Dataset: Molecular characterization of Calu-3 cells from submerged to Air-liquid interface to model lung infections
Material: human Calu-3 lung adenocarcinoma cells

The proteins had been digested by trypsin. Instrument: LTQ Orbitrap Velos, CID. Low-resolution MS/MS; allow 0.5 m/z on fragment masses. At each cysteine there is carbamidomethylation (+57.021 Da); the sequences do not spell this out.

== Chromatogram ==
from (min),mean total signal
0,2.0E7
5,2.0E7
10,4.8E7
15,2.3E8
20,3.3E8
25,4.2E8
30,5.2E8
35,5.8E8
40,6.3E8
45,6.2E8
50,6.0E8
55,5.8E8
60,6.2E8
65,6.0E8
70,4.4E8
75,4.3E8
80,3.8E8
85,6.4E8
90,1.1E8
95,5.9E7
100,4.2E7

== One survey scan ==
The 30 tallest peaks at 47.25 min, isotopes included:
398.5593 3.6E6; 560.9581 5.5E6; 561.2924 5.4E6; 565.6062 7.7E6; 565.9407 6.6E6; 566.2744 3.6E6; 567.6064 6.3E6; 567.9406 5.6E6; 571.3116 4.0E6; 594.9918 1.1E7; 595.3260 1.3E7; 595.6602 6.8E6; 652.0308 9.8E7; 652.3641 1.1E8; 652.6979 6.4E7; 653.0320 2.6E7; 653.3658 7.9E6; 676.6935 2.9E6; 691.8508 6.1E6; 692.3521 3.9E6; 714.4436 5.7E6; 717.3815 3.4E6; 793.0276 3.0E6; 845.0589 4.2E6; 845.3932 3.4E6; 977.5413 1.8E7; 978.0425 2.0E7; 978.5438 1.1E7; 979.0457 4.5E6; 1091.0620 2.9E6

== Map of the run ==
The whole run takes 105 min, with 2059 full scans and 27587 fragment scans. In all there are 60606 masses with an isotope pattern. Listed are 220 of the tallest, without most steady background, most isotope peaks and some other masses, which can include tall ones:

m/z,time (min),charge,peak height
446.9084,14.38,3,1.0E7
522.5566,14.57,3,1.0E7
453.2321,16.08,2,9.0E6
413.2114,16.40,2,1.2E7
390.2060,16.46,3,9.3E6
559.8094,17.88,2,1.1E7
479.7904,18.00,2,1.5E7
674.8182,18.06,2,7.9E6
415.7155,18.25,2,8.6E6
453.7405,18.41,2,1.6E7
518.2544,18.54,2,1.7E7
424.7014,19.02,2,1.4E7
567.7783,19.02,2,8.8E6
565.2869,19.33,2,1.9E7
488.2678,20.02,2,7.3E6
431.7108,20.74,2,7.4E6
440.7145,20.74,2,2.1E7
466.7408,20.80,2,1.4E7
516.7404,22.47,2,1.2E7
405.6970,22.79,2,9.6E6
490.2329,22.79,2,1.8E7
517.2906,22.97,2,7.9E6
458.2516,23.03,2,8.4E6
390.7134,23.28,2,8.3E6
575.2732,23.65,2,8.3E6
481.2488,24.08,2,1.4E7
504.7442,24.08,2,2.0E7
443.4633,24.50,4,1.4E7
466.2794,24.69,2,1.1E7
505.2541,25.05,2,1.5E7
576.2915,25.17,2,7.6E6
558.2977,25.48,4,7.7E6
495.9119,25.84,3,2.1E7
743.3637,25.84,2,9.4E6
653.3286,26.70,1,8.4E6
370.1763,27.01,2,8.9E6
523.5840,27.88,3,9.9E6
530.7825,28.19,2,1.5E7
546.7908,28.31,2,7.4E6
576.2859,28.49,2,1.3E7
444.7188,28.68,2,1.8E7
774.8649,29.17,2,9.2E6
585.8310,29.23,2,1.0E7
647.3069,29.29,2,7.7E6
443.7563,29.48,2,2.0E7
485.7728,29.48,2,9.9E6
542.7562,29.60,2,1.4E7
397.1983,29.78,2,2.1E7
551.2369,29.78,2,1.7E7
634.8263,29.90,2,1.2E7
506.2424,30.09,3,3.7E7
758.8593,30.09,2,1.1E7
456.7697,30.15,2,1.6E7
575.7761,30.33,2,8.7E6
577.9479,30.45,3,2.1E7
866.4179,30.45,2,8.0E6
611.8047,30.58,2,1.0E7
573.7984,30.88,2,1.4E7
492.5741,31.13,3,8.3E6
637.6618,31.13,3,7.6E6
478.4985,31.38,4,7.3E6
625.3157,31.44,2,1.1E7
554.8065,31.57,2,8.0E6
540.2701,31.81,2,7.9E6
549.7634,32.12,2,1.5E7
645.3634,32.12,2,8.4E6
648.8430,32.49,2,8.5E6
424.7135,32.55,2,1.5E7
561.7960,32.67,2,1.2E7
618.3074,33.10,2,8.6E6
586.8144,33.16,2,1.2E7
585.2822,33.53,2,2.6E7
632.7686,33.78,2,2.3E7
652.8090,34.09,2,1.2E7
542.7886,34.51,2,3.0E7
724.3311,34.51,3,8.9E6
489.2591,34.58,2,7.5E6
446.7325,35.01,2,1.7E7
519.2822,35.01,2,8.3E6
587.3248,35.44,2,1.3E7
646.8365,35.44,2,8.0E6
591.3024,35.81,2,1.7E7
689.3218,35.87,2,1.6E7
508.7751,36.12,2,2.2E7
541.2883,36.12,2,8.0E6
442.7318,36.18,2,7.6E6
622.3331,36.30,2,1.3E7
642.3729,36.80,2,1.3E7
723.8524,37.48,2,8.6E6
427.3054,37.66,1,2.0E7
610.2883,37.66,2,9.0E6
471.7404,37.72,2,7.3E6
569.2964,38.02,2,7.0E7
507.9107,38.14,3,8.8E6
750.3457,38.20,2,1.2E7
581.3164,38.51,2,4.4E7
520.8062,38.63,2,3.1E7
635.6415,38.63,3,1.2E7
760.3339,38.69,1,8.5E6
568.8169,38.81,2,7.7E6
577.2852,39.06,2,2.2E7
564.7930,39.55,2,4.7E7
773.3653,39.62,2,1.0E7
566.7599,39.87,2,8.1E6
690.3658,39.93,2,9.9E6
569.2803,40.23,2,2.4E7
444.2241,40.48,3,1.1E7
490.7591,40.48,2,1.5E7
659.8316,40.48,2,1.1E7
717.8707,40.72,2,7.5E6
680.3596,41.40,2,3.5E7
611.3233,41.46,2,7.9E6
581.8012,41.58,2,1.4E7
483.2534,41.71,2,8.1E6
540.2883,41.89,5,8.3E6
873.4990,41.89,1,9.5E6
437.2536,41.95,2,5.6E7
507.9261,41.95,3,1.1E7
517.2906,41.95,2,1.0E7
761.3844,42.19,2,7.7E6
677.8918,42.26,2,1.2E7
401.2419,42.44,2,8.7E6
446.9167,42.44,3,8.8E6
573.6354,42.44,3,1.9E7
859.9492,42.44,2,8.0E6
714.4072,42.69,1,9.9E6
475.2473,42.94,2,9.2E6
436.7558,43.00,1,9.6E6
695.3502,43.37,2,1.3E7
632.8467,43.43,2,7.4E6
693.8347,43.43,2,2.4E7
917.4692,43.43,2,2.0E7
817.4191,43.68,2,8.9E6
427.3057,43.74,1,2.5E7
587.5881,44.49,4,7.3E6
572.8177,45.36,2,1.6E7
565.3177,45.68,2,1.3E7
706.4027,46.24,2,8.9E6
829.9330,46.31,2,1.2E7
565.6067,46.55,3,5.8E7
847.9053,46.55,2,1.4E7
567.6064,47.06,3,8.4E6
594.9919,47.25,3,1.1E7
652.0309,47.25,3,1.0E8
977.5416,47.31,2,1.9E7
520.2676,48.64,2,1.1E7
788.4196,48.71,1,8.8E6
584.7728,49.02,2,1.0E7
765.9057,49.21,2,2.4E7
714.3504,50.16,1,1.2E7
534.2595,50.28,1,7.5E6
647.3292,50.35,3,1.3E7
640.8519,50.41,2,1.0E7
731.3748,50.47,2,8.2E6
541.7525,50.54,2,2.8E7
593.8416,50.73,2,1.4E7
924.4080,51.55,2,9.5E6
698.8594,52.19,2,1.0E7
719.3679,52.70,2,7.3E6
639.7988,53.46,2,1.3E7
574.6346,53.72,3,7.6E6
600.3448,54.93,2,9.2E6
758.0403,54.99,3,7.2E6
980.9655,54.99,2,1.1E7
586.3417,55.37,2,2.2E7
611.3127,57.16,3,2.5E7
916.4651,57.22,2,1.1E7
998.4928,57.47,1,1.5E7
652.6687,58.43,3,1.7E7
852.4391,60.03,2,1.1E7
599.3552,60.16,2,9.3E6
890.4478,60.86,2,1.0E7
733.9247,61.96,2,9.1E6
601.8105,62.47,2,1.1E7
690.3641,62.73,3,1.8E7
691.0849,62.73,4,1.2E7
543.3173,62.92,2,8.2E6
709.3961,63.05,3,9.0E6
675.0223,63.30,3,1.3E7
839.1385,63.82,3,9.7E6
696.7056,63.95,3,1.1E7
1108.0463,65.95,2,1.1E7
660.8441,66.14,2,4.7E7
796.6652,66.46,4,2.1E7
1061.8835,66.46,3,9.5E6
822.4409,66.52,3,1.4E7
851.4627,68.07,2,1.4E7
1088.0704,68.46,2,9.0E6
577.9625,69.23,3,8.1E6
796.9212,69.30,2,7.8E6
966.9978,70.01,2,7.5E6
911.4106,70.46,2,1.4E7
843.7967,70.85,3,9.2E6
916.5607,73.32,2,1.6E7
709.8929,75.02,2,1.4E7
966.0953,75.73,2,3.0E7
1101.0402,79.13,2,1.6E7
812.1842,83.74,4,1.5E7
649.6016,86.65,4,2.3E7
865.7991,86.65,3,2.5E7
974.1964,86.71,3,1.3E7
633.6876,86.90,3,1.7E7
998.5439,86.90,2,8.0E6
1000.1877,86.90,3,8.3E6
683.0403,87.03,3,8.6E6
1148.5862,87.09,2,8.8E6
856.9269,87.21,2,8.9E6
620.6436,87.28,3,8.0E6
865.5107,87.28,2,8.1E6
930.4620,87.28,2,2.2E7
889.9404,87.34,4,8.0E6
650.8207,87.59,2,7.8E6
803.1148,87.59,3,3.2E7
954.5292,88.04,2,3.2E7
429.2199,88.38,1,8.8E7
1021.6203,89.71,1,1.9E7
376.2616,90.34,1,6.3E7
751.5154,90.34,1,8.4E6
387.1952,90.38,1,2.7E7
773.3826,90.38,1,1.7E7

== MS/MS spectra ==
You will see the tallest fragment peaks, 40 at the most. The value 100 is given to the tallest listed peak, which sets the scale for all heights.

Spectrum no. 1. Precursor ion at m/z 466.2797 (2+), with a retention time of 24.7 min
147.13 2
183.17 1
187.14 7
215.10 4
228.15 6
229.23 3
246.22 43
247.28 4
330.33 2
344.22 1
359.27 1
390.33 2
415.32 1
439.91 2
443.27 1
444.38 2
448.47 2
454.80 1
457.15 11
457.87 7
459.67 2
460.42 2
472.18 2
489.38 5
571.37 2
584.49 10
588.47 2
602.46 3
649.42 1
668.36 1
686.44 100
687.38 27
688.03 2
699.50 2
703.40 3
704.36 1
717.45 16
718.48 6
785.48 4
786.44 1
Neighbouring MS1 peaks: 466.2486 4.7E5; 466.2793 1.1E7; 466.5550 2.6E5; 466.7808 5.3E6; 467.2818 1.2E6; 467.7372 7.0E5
Proposed peptide: TLDKLDVK
Confidence: very high, 99%
Ions assigned: 147.13: y1 | 187.14: a2 | 215.10: b2 | 228.15: y2-H2O | 246.22: y2 | 330.33: b3 | 457.15: p-H2O(2+) | 571.37: b5 | 584.49: y5-H2O | 602.46: y5 | 686.44: b6 | 687.38: b6+i | 717.45: y6 | 718.48: y6+i | 785.48: b7 | 786.44: b7+i

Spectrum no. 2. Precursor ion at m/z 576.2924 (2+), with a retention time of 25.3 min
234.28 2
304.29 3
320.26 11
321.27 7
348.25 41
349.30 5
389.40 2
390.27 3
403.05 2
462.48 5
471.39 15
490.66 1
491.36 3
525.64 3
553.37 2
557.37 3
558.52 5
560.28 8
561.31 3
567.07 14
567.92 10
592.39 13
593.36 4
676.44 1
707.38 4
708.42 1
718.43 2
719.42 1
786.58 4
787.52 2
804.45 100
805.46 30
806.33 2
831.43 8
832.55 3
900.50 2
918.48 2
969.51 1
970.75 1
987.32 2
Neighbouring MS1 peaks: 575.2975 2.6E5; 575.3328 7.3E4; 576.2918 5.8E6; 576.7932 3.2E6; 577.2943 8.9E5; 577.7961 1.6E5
Proposed peptide: (-17.03)-QVHPDTGISSK
Confidence: very high, 99%
Ions assigned: 234.28: y2 | 304.29: y3-NH3 | 320.26: a3 | 321.27: y3 | 348.25: b3 | 471.39: y9(2+) | 491.36: y5 | 560.28: b5 | 561.31: b5+i | 567.07: p-H2O(2+) | 592.39: y6 | 593.36: y6+i | 707.38: y7 | 708.42: y7+i | 718.43: b7 | 786.58: y8-H2O | 804.45: y8 | 805.46: y8+i | 831.43: b8 | 832.55: b8+i | 900.50: b9-H2O | 918.48: b9

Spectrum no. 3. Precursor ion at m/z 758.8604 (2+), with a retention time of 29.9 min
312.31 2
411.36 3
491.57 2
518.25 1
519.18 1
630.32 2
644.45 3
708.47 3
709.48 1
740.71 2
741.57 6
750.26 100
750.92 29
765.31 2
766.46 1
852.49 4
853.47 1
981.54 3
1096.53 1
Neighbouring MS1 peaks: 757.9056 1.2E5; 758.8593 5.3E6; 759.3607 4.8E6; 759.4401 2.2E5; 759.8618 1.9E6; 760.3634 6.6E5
Proposed peptide: QEYDESGPSIVHR
Confidence: very high, 99%
Ions assigned: 411.36: y3 | 491.57: y9(2+) | 518.25: b4-H2O | 519.18: b4-NH3 | 708.47: y6 | 709.48: y6+i | 750.26: p-H2O(2+) | 852.49: y8 | 853.47: y8+i | 981.54: y9

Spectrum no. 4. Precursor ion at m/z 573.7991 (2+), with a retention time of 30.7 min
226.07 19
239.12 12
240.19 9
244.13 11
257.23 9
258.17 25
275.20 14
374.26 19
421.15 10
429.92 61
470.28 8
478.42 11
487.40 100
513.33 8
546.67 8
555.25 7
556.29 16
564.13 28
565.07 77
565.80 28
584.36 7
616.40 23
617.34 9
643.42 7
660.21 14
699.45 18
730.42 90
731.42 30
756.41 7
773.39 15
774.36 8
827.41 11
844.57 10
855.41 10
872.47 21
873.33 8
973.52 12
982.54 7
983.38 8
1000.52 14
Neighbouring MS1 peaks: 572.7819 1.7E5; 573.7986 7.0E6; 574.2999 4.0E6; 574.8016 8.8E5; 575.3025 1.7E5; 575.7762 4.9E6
Proposed peptide: (+42.01)-MDKNELVQK
Confidence: very high, 99%
Ions assigned: 244.13: y4(2+) | 257.23: y2-H2O | 258.17: y2-NH3 | 275.20: y2 | 374.26: y3 | 429.92: y7(2+) | 470.28: y4-NH3 | 478.42: y8-H2O(2+) | 487.40: y4 | 513.33: b4-H2O | 565.07: p-H2O(2+) | 616.40: y5 | 617.34: y5+i | 643.42: b5-NH3 | 660.21: b5 | 730.42: y6 | 731.42: y6+i | 756.41: b6-NH3 | 773.39: b6 | 774.36: b6+i | 855.41: b7-NH3 | 872.47: b7 | 873.33: b7+i | 973.52: y8 | 982.54: b8-H2O | 983.38: b8-NH3 | 1000.52: b8

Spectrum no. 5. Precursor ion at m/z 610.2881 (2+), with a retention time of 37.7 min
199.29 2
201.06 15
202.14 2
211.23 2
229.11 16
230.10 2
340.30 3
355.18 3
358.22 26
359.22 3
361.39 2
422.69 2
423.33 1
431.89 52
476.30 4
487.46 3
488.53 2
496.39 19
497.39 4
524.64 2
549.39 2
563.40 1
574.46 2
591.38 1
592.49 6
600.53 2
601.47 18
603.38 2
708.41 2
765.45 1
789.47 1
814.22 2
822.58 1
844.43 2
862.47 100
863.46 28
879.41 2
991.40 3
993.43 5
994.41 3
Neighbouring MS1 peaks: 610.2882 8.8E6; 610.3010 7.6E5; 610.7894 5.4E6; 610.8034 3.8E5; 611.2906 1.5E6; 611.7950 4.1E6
Proposed peptide: DLEPGTMDSVR
Confidence: very high, 99%
Ions assigned: 201.06: a2 | 229.11: b2 | 340.30: b3-H2O | 358.22: b3 | 359.22: b3+i | 361.39: y3 | 431.89: y8(2+) | 476.30: y4 | 487.46: y9-H2O(2+) | 496.39: y9(2+) | 601.47: p-H2O(2+) | 708.41: y6 | 844.43: y8-H2O | 862.47: y8 | 863.46: y8+i | 991.40: y9

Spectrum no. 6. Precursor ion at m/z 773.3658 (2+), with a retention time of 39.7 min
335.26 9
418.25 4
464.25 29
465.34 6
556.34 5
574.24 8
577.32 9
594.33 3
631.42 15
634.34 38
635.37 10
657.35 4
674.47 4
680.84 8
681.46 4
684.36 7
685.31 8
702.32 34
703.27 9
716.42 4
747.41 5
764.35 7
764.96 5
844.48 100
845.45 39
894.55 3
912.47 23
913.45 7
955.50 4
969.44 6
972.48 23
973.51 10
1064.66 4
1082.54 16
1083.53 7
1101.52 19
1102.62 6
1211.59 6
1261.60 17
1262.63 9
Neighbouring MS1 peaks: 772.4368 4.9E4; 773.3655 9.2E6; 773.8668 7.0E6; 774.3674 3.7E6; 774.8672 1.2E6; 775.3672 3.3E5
Proposed peptide: GGAVCEQPLGLECR
Confidence: very high, 99%
Ions assigned: 335.26: y2 | 464.25: y3 | 465.34: y3+i | 556.34: b6-H2O | 574.24: b6 | 577.32: y4 | 631.42: y10(2+) | 634.34: y5 | 635.37: y5+i | 680.84: y11(2+) | 684.36: b7-H2O | 685.31: b7-NH3 | 702.32: b7 | 703.27: b7+i | 716.42: y12(2+) | 747.41: y6 | 764.35: p-H2O(2+) | 844.48: y7 | 845.45: y7+i | 894.55: b9-H2O | 912.47: b9 | 913.45: b9+i | 955.50: y8-NH3 | 969.44: b10 | 972.48: y8 | 973.51: y8+i | 1064.66: b11-H2O | 1082.54: b11 | 1101.52: y9 | 1102.62: y9+i | 1211.59: b12 | 1261.60: y10 | 1262.63: y10+i

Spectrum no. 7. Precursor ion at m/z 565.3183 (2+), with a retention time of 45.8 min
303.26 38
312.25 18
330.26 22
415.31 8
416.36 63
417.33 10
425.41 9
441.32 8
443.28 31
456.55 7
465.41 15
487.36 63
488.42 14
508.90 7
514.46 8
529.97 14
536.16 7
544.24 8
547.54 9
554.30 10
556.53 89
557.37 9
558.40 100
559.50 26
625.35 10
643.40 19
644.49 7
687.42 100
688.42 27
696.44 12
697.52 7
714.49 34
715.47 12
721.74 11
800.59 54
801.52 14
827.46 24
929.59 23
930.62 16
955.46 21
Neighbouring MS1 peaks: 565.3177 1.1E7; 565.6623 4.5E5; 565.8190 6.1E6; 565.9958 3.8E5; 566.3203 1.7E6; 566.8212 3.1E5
Proposed peptide: LSELEAALQR
Confidence: very high, 99%
Ions assigned: 303.26: y2 | 312.25: b3-H2O | 330.26: b3 | 415.31: a4 | 416.36: y3 | 417.33: y3+i | 425.41: b4-H2O | 443.28: b4 | 456.55: y8-H2O(2+) | 465.41: y8(2+) | 487.36: y4 | 488.42: y4+i | 508.90: y9(2+) | 554.30: b5-H2O | 556.53: p-H2O(2+) | 558.40: y5 | 559.50: y5+i | 625.35: b6-H2O | 643.40: b6 | 644.49: b6+i | 687.42: y6 | 688.42: y6+i | 696.44: b7-H2O | 697.52: b7-H2O+i | 714.49: b7 | 715.47: b7+i | 800.59: y7 | 801.52: y7+i | 827.46: b8 | 929.59: y8 | 930.62: y8+i | 955.46: b9

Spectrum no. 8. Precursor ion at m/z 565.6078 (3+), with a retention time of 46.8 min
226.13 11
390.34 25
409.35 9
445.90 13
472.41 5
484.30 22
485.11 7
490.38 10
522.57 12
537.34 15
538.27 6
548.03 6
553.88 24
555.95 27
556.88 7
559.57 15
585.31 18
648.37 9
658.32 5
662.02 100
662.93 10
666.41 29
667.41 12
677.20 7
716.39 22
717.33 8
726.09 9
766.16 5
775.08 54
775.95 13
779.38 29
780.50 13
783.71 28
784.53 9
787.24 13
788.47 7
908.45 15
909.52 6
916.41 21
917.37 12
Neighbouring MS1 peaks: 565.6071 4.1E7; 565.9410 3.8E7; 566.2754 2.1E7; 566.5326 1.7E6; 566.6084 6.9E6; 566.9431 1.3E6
Proposed peptide: (+42.01)-SDKPDMAEIEKFDK
Confidence: very high, 99%
Ions assigned: 390.34: y6(2+) | 409.35: y3 or y10(3+) | 445.90: y7-H2O(2+) | 484.30: y12(3+) | 490.38: y8(2+) | 537.34: y4 | 538.27: y4+i | 555.95: y9(2+) | 585.31: b5 | 648.37: y5-H2O | 662.02: y11(2+) | 666.41: y5 | 667.41: y5+i | 716.39: b6 | 726.09: y12(2+) | 775.08: b13(2+) | 779.38: y6 | 780.50: y6+i | 783.71: y13(2+) | 787.24: b7 | 908.45: y7 | 909.52: y7+i | 916.41: b8 | 917.37: b8+i

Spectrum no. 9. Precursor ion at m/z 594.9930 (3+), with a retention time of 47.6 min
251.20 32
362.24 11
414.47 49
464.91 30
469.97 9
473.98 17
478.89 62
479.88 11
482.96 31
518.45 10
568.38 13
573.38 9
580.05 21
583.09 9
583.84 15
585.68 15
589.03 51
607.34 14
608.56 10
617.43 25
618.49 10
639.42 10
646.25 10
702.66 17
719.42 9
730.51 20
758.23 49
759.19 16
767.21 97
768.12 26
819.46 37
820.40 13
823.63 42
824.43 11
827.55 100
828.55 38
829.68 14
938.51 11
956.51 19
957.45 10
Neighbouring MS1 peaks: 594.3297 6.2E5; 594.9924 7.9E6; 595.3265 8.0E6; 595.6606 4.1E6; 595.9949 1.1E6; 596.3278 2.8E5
Proposed peptide: HLEINPDHPIVETLR
Confidence: very high, 99%
Ions assigned: 251.20: b2 | 362.24: b3-H2O | 414.47: y7(2+) | 469.97: b8-H2O(2+) | 473.98: y8-H2O(2+) | 478.89: b8(2+) | 482.96: y8(2+) | 518.45: y4 or b9-H2O(2+) | 580.05: y10-H2O(2+) | 583.84: b10(2+) | 607.34: b5 | 617.43: y5 | 618.49: y5+i | 646.25: y11(2+) | 702.66: y12(2+) | 730.51: y6 | 767.21: y13(2+) | 819.46: b7 | 820.40: b7+i | 823.63: y14(2+) | 827.55: y7 | 828.55: y7+i | 938.51: b8-H2O | 956.51: b8 | 957.45: b8+i

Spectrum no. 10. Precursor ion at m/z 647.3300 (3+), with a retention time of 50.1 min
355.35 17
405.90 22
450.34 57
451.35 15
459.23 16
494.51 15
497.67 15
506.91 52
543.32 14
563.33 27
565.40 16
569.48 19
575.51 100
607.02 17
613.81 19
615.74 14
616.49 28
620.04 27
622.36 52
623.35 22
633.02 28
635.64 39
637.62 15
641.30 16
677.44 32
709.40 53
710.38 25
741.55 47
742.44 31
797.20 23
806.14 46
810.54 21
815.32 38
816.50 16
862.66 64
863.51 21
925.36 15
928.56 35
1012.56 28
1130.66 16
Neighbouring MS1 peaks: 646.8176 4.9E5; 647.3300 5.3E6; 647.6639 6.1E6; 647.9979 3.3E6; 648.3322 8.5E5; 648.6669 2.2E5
Proposed peptide: TDLEKDIISDTSGDFRK
Confidence: very high, 99%
Ions assigned: 355.35: y6(2+) | 405.90: y7(2+) | 450.34: y3 | 451.35: y3+i | 459.23: b4 | 506.91: y9(2+) | 563.33: y10(2+) | 565.40: y4 | 575.51: y15(3+) | 613.81: y16(3+) | 616.49: b11(2+) | 620.04: y11(2+) | 622.36: y5 | 623.35: y5+i | 677.44: y12(2+) | 709.40: y6 | 710.38: y6+i | 741.55: y13(2+) | 806.14: y14(2+) | 810.54: y7 or b15-H2O(2+) | 815.32: b7 | 816.50: b7+i | 862.66: y15(2+) | 925.36: y8 | 928.56: b8 | 1012.56: y9 | 1130.66: b10

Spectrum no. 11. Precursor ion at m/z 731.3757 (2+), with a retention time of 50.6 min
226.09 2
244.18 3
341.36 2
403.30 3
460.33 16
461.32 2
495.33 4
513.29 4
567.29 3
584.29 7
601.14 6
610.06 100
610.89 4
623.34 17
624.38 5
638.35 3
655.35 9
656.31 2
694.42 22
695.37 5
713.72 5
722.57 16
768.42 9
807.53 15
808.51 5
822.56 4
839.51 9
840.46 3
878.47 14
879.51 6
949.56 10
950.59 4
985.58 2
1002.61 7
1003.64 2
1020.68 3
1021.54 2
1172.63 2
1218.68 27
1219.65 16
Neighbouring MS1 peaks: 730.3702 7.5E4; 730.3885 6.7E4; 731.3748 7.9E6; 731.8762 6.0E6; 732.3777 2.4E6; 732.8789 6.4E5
Proposed peptide: NEPTAAAIAYGLDR
Confidence: very high, 99%
Ions assigned: 226.09: b2-H2O | 244.18: b2 | 341.36: b3 | 403.30: y3 | 460.33: y4 | 461.32: y4+i | 495.33: b5-H2O | 513.29: b5 | 567.29: b6-NH3 | 584.29: b6 | 610.06: y12(2+) | 623.34: y5 | 624.38: y5+i | 638.35: b7-NH3 | 655.35: b7 | 656.31: b7+i | 694.42: y6 | 695.37: y6+i | 722.57: p-H2O(2+) | 768.42: b8 | 807.53: y7 | 808.51: y7+i | 822.56: b9-NH3 | 839.51: b9 | 840.46: b9+i | 878.47: y8 | 879.51: y8+i | 949.56: y9 | 950.59: y9+i | 985.58: b10-NH3 | 1020.68: y10 | 1021.54: y10+i | 1172.63: b12 | 1218.68: y12 | 1219.65: y12+i

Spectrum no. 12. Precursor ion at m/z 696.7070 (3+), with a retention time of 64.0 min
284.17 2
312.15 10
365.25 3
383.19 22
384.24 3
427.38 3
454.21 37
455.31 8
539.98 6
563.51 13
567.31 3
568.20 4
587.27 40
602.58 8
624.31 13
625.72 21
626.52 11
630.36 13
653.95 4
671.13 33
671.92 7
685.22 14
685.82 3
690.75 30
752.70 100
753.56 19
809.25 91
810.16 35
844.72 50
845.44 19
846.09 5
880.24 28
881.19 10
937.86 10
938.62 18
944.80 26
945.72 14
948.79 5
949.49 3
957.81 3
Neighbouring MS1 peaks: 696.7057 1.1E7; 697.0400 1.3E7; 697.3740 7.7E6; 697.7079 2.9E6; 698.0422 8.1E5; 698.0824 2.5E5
Proposed peptide: EAEAAIYHLQLFEELRR
Confidence: very high, 99%
Ions assigned: 312.15: b3-H2O | 383.19: b4-H2O | 384.24: b4-H2O+i | 427.38: y3-NH3 | 454.21: b5-H2O | 455.31: b5-H2O+i | 539.98: y12(3+) | 563.51: y13(3+) or b10(2+) | 567.31: b6-H2O | 587.27: y14(3+) | 602.58: y9(2+) | 630.36: y15(3+) | 653.95: y16(3+) | 671.13: y10(2+) | 690.75: p-H2O(3+) | 752.70: y11(2+) | 809.25: y12(2+) | 844.72: y13(2+) | 880.24: y14(2+) | 944.80: y15(2+) | 957.81: b16(2+)

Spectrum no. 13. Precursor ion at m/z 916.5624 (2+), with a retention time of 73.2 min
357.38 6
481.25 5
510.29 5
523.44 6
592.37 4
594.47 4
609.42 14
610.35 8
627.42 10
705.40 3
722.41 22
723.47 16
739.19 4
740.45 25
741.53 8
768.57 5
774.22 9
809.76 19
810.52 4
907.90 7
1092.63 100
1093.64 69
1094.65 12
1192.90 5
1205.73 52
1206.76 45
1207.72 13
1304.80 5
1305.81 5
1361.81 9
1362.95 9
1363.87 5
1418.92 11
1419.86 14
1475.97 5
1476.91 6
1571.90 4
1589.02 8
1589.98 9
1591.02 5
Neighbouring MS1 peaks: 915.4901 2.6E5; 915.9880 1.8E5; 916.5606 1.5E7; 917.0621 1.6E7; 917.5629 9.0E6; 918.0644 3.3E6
Proposed peptide: TIAQGGVLPNIQAVLLPK
Confidence: very high, 99%
Ions assigned: 357.38: y3 | 510.29: b6-H2O | 609.42: b7-H2O | 627.42: b7 | 722.41: b8-H2O | 740.45: b8 | 741.53: b8+i | 768.57: y7 | 774.22: y15(2+) | 809.76: y16(2+) | 1092.63: y10 | 1093.64: y10+i | 1192.90: b12 | 1205.73: y11 | 1206.76: y11+i | 1304.80: y12 | 1305.81: y12+i | 1361.81: y13 | 1418.92: y14 | 1475.97: b15 | 1476.91: b15+i | 1571.90: b16-NH3 | 1589.02: b16 | 1589.98: b16+i

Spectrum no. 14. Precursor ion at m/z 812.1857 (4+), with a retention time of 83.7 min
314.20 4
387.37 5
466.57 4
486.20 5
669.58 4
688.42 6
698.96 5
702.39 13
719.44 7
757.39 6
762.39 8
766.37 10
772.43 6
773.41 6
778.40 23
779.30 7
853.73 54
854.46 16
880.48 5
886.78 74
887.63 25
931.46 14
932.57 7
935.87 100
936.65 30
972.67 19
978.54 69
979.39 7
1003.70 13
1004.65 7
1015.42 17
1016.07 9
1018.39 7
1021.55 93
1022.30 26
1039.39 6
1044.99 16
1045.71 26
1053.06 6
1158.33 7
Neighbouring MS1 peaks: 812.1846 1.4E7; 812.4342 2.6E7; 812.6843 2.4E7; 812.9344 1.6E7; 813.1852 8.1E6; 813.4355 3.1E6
Proposed peptide: LAEQFVLLNLVYETTDKHLSPDGQYVPR
Confidence: high, 90%
Ions assigned: 314.20: b3 | 669.58: y17(3+) | 688.42: b6 | 698.96: y12(2+) | 719.44: y6 | 778.40: y20(3+) | 853.73: y22(3+) | 886.78: y23(3+) | 931.46: y8 | 932.57: y8+i | 935.87: y24(3+) | 978.54: y25(3+) | 1003.70: y17(2+) | 1015.42: y26-H2O(3+) | 1018.39: y9 | 1021.55: y26(3+) | 1044.99: y27(3+) | 1053.06: y18(2+)

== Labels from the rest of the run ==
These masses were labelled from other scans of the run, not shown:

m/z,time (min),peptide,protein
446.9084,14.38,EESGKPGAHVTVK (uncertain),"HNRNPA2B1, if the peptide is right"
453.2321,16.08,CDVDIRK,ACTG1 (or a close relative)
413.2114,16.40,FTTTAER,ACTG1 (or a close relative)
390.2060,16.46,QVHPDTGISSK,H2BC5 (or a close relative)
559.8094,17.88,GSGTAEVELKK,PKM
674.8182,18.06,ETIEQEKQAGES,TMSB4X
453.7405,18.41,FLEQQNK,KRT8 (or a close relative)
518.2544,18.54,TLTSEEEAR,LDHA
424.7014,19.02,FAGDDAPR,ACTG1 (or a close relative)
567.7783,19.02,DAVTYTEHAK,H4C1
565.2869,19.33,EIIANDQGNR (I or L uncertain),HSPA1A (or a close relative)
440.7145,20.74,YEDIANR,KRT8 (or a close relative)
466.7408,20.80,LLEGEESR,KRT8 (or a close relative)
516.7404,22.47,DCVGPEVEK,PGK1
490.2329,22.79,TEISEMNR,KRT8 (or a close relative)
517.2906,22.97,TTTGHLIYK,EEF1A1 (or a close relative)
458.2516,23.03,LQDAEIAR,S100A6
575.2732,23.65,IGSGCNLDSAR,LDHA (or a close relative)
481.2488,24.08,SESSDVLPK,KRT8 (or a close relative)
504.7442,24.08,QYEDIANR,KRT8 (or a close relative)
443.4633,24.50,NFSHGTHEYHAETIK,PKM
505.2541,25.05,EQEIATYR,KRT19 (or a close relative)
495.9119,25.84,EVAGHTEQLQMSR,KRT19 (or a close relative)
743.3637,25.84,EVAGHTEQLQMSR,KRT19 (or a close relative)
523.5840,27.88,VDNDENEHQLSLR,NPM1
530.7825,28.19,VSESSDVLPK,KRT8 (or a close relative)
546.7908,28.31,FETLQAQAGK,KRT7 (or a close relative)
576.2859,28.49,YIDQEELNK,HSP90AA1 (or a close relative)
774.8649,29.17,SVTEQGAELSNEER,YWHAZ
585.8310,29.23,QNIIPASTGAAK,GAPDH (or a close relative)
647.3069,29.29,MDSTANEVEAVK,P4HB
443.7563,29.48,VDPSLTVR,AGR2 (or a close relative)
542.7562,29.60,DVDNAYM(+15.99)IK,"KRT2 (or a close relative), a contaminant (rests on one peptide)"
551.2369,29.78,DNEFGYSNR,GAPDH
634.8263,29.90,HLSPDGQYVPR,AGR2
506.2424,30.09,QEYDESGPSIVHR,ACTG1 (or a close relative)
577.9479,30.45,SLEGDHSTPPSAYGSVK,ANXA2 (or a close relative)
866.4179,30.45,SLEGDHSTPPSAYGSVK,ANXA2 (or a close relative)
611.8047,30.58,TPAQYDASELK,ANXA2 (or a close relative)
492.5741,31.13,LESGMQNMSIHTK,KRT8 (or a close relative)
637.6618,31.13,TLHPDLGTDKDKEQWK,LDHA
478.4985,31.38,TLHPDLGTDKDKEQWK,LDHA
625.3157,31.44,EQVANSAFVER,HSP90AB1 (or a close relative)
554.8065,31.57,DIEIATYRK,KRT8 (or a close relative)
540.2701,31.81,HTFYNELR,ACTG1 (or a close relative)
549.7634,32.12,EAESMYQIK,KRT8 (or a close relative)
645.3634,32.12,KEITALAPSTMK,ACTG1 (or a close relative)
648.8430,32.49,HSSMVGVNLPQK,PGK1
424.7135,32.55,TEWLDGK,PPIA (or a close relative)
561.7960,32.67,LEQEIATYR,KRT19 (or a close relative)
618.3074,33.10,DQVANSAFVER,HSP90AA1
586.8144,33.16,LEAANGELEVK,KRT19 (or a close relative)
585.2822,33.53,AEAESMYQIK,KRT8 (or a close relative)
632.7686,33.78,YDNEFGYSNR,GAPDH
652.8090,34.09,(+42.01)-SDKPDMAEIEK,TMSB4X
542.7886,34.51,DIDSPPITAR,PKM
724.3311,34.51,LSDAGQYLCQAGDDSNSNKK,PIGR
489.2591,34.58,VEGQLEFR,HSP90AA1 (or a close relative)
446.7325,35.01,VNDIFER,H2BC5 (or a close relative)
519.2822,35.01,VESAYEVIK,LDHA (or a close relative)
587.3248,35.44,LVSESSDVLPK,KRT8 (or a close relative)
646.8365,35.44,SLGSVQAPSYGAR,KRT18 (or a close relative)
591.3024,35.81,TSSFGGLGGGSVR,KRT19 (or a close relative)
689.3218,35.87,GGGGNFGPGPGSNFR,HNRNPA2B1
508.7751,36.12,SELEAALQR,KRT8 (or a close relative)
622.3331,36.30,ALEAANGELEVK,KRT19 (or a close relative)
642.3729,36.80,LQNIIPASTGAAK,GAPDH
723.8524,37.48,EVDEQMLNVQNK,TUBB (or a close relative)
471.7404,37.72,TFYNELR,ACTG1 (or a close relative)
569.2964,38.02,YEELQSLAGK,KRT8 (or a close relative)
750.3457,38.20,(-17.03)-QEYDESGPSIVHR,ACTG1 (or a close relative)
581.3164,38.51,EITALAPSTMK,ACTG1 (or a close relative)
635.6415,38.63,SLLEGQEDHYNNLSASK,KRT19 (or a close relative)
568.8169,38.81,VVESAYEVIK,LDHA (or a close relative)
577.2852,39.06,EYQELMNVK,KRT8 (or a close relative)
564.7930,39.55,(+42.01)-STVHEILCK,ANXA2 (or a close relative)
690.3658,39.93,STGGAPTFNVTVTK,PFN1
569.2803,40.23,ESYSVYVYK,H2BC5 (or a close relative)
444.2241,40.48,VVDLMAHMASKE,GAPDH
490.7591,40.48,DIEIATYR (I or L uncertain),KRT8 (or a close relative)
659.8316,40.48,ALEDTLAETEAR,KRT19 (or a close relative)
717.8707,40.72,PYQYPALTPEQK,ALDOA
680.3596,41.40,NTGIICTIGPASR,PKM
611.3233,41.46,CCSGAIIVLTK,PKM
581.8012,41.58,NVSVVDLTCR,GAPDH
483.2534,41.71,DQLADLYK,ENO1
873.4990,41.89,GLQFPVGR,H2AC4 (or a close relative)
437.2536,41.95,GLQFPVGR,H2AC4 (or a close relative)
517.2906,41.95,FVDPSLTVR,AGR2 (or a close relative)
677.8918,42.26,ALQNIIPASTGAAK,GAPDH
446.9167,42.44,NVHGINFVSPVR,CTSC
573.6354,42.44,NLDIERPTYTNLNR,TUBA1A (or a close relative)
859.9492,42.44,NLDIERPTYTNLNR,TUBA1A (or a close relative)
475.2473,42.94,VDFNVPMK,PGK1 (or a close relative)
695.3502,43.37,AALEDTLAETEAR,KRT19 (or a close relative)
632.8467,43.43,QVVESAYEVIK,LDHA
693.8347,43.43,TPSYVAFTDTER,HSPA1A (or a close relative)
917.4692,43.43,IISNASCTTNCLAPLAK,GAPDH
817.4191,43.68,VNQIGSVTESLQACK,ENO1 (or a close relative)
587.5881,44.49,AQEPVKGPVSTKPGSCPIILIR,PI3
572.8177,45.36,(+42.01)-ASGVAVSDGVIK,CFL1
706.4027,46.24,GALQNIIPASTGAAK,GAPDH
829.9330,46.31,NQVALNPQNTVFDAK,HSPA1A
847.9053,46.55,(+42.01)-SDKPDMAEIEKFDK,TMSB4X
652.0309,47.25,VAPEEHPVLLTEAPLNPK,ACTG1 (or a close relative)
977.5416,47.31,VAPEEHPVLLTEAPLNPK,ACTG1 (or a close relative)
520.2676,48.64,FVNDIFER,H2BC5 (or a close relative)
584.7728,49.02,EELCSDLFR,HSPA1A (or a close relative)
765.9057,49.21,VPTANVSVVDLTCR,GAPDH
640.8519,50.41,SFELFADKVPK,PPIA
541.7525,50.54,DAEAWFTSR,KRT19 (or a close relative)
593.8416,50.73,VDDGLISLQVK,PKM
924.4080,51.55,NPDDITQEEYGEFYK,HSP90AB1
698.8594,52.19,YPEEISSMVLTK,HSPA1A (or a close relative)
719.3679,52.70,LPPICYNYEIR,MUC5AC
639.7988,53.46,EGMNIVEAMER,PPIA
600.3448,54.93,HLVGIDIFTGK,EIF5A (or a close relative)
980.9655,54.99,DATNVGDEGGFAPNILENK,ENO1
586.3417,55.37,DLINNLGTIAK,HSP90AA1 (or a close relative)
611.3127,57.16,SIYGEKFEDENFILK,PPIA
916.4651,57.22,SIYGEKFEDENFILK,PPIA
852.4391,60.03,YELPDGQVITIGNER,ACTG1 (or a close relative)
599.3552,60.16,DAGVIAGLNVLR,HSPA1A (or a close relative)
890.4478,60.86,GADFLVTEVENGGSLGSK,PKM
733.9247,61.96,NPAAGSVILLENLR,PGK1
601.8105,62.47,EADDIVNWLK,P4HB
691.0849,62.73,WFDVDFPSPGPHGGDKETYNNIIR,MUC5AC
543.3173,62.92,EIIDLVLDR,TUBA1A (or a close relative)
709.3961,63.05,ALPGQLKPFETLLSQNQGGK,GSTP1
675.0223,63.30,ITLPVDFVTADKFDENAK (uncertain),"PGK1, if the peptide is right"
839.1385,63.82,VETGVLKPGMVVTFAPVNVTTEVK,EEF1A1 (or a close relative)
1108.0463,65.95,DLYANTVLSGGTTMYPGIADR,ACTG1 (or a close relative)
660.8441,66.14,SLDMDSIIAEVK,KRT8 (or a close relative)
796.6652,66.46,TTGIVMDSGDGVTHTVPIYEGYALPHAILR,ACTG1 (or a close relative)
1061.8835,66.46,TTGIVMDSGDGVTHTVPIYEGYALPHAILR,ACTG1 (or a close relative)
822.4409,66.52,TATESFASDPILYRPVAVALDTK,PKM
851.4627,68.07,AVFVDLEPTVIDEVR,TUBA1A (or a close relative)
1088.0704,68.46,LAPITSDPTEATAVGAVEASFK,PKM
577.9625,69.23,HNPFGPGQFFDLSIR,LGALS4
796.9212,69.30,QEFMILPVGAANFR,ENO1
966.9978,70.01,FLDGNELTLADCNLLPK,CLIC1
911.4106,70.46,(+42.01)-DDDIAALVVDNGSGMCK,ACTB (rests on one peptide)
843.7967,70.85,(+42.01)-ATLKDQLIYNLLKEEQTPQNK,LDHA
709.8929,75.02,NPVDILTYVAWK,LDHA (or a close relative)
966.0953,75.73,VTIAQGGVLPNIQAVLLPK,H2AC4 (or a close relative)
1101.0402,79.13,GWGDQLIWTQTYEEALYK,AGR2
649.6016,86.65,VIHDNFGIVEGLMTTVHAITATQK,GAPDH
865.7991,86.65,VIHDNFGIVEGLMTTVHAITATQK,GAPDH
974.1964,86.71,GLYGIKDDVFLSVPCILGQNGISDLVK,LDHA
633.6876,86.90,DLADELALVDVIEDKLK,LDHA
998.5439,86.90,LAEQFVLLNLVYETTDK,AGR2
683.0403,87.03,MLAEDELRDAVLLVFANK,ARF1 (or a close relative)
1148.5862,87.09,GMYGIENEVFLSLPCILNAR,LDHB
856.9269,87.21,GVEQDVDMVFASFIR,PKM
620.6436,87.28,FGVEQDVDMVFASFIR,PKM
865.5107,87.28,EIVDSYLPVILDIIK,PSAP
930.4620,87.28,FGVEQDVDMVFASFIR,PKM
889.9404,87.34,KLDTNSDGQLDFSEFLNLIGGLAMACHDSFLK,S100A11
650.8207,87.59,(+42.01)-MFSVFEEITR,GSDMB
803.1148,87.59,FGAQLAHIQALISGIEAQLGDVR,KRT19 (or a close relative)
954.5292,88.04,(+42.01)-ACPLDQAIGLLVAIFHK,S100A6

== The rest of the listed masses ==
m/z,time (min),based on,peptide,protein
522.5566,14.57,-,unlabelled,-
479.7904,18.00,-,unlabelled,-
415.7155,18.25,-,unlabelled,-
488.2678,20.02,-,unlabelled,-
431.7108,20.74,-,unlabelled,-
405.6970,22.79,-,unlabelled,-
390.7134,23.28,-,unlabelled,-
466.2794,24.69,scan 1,TLDKLDVK,PGK1
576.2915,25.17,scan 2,(-17.03)-QVHPDTGISSK,H2BC5 (or a close relative)
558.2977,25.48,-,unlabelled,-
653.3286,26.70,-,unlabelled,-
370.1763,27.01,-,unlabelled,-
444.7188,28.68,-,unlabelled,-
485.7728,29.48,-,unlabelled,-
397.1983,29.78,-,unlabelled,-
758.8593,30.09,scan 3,QEYDESGPSIVHR,ACTG1 (or a close relative)
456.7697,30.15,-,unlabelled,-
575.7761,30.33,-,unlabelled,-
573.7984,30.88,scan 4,(+42.01)-MDKNELVQK,YWHAZ
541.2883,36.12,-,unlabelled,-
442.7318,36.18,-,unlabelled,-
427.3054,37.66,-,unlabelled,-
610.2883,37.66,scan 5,DLEPGTMDSVR,TUBB (or a close relative)
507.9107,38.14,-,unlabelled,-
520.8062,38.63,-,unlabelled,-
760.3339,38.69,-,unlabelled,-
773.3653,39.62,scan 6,GGAVCEQPLGLECR,MUC5B
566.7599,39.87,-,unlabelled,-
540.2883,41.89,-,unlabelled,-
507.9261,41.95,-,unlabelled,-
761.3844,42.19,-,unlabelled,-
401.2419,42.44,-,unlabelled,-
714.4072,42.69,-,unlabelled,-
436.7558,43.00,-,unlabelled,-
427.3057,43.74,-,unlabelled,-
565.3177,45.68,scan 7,LSELEAALQR,KRT8 (or a close relative)
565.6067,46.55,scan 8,(+42.01)-SDKPDMAEIEKFDK,TMSB4X
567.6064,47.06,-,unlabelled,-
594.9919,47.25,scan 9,HLEINPDHPIVETLR,HSP90AB1
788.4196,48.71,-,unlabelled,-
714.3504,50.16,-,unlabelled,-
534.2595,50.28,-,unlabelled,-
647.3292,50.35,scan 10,TDLEKDIISDTSGDFRK,ANXA2 (or a close relative)
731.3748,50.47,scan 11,NEPTAAAIAYGLDR,HSPA1A (or a close relative)
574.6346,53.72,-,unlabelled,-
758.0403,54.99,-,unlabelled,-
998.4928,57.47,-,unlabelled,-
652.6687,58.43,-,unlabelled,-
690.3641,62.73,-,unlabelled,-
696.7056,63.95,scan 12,EAEAAIYHLQLFEELRR,PKM
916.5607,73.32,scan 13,TIAQGGVLPNIQAVLLPK,H2AC4 (or a close relative)
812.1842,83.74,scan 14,LAEQFVLLNLVYETTDKHLSPDGQYVPR,AGR2
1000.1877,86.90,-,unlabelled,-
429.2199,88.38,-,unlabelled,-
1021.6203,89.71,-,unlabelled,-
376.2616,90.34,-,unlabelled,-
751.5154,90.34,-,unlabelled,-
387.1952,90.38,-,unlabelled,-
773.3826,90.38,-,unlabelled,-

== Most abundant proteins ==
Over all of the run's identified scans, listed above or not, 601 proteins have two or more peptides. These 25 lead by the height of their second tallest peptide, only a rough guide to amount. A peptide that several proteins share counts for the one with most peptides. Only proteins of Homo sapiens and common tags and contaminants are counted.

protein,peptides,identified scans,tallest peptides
"Actin, cytoplasmic 2 (ACTG1, P63261)",42,463,1.0E8 5.3E7 4.4E7
"Keratin, type II cytoskeletal 8 (KRT8, P05787)",46,194,7.0E7 4.7E7 2.6E7
"Pyruvate kinase PKM (PKM, P14618)",51,365,3.5E7 3.4E7 3.0E7
"Histone H2A type 1-B/E (H2AC4, P04908) (or a close relative)",8,61,5.6E7 3.0E7 1.6E7
"Keratin, type I cytoskeletal 19 (KRT19, P08727)",33,171,3.2E7 2.8E7 2.1E7
"Glyceraldehyde-3-phosphate dehydrogenase (GAPDH, P04406)",33,185,2.5E7 2.4E7 2.3E7
"Histone H2B type 1-D (H2BC5, P58876) (or a close relative)",11,31,2.8E7 2.4E7 1.7E7
"Annexin A2 (ANXA2, P07355)",36,139,4.7E7 2.1E7 1.3E7
"Heat shock protein HSP 90-alpha (HSP90AA1, P07900)",43,143,2.2E7 2.0E7 1.3E7
"Heat shock 70 kDa protein 1A (HSPA1A, P0DMV8)",41,174,2.4E7 1.9E7 1.2E7
"Tubulin alpha-1A chain (TUBA1A, Q71U36) (or a close relative)",29,140,1.9E7 1.7E7 1.4E7
"L-lactate dehydrogenase A chain (LDHA, P00338)",28,136,1.7E7 1.7E7 1.4E7
"Anterior gradient protein 2 homolog (AGR2, O95994)",26,142,2.0E7 1.6E7 1.5E7
"Peptidyl-prolyl cis-trans isomerase A (PPIA, P62937)",25,136,2.5E7 1.5E7 1.3E7
"Phosphoglycerate kinase 1 (PGK1, P00558)",38,145,1.3E7 1.2E7 1.1E7
"Thymosin beta-4 (TMSB4X, P62328)",8,53,5.8E7 1.2E7 7.9E6
"Heat shock protein HSP 90-beta (HSP90AB1, P08238)",19,75,1.5E7 1.1E7 1.1E7
"Heterogeneous nuclear ribonucleoproteins A2/B1 (HNRNPA2B1, P22626)",31,105,1.6E7 1.0E7 6.3E6
"14-3-3 protein zeta/delta (YWHAZ, P63104)",16,47,1.4E7 9.2E6 5.2E6
"Alpha-enolase (ENO1, P06733)",35,146,1.1E7 8.9E6 8.6E6
"L-lactate dehydrogenase B chain (LDHB, P07195)",14,43,1.6E7 8.8E6 4.4E6
"Tubulin beta chain (TUBB, P07437)",33,144,9.0E6 8.6E6 6.8E6
"Histone H4 (H4C1, P62805)",7,28,8.8E6 8.6E6 5.1E6
"Protein S100-A6 (S100A6, P06703)",4,15,3.2E7 8.4E6 6.4E6
"Keratin, type I cytoskeletal 18 (KRT18, P05783)",20,60,1.9E7 8.0E6 6.5E6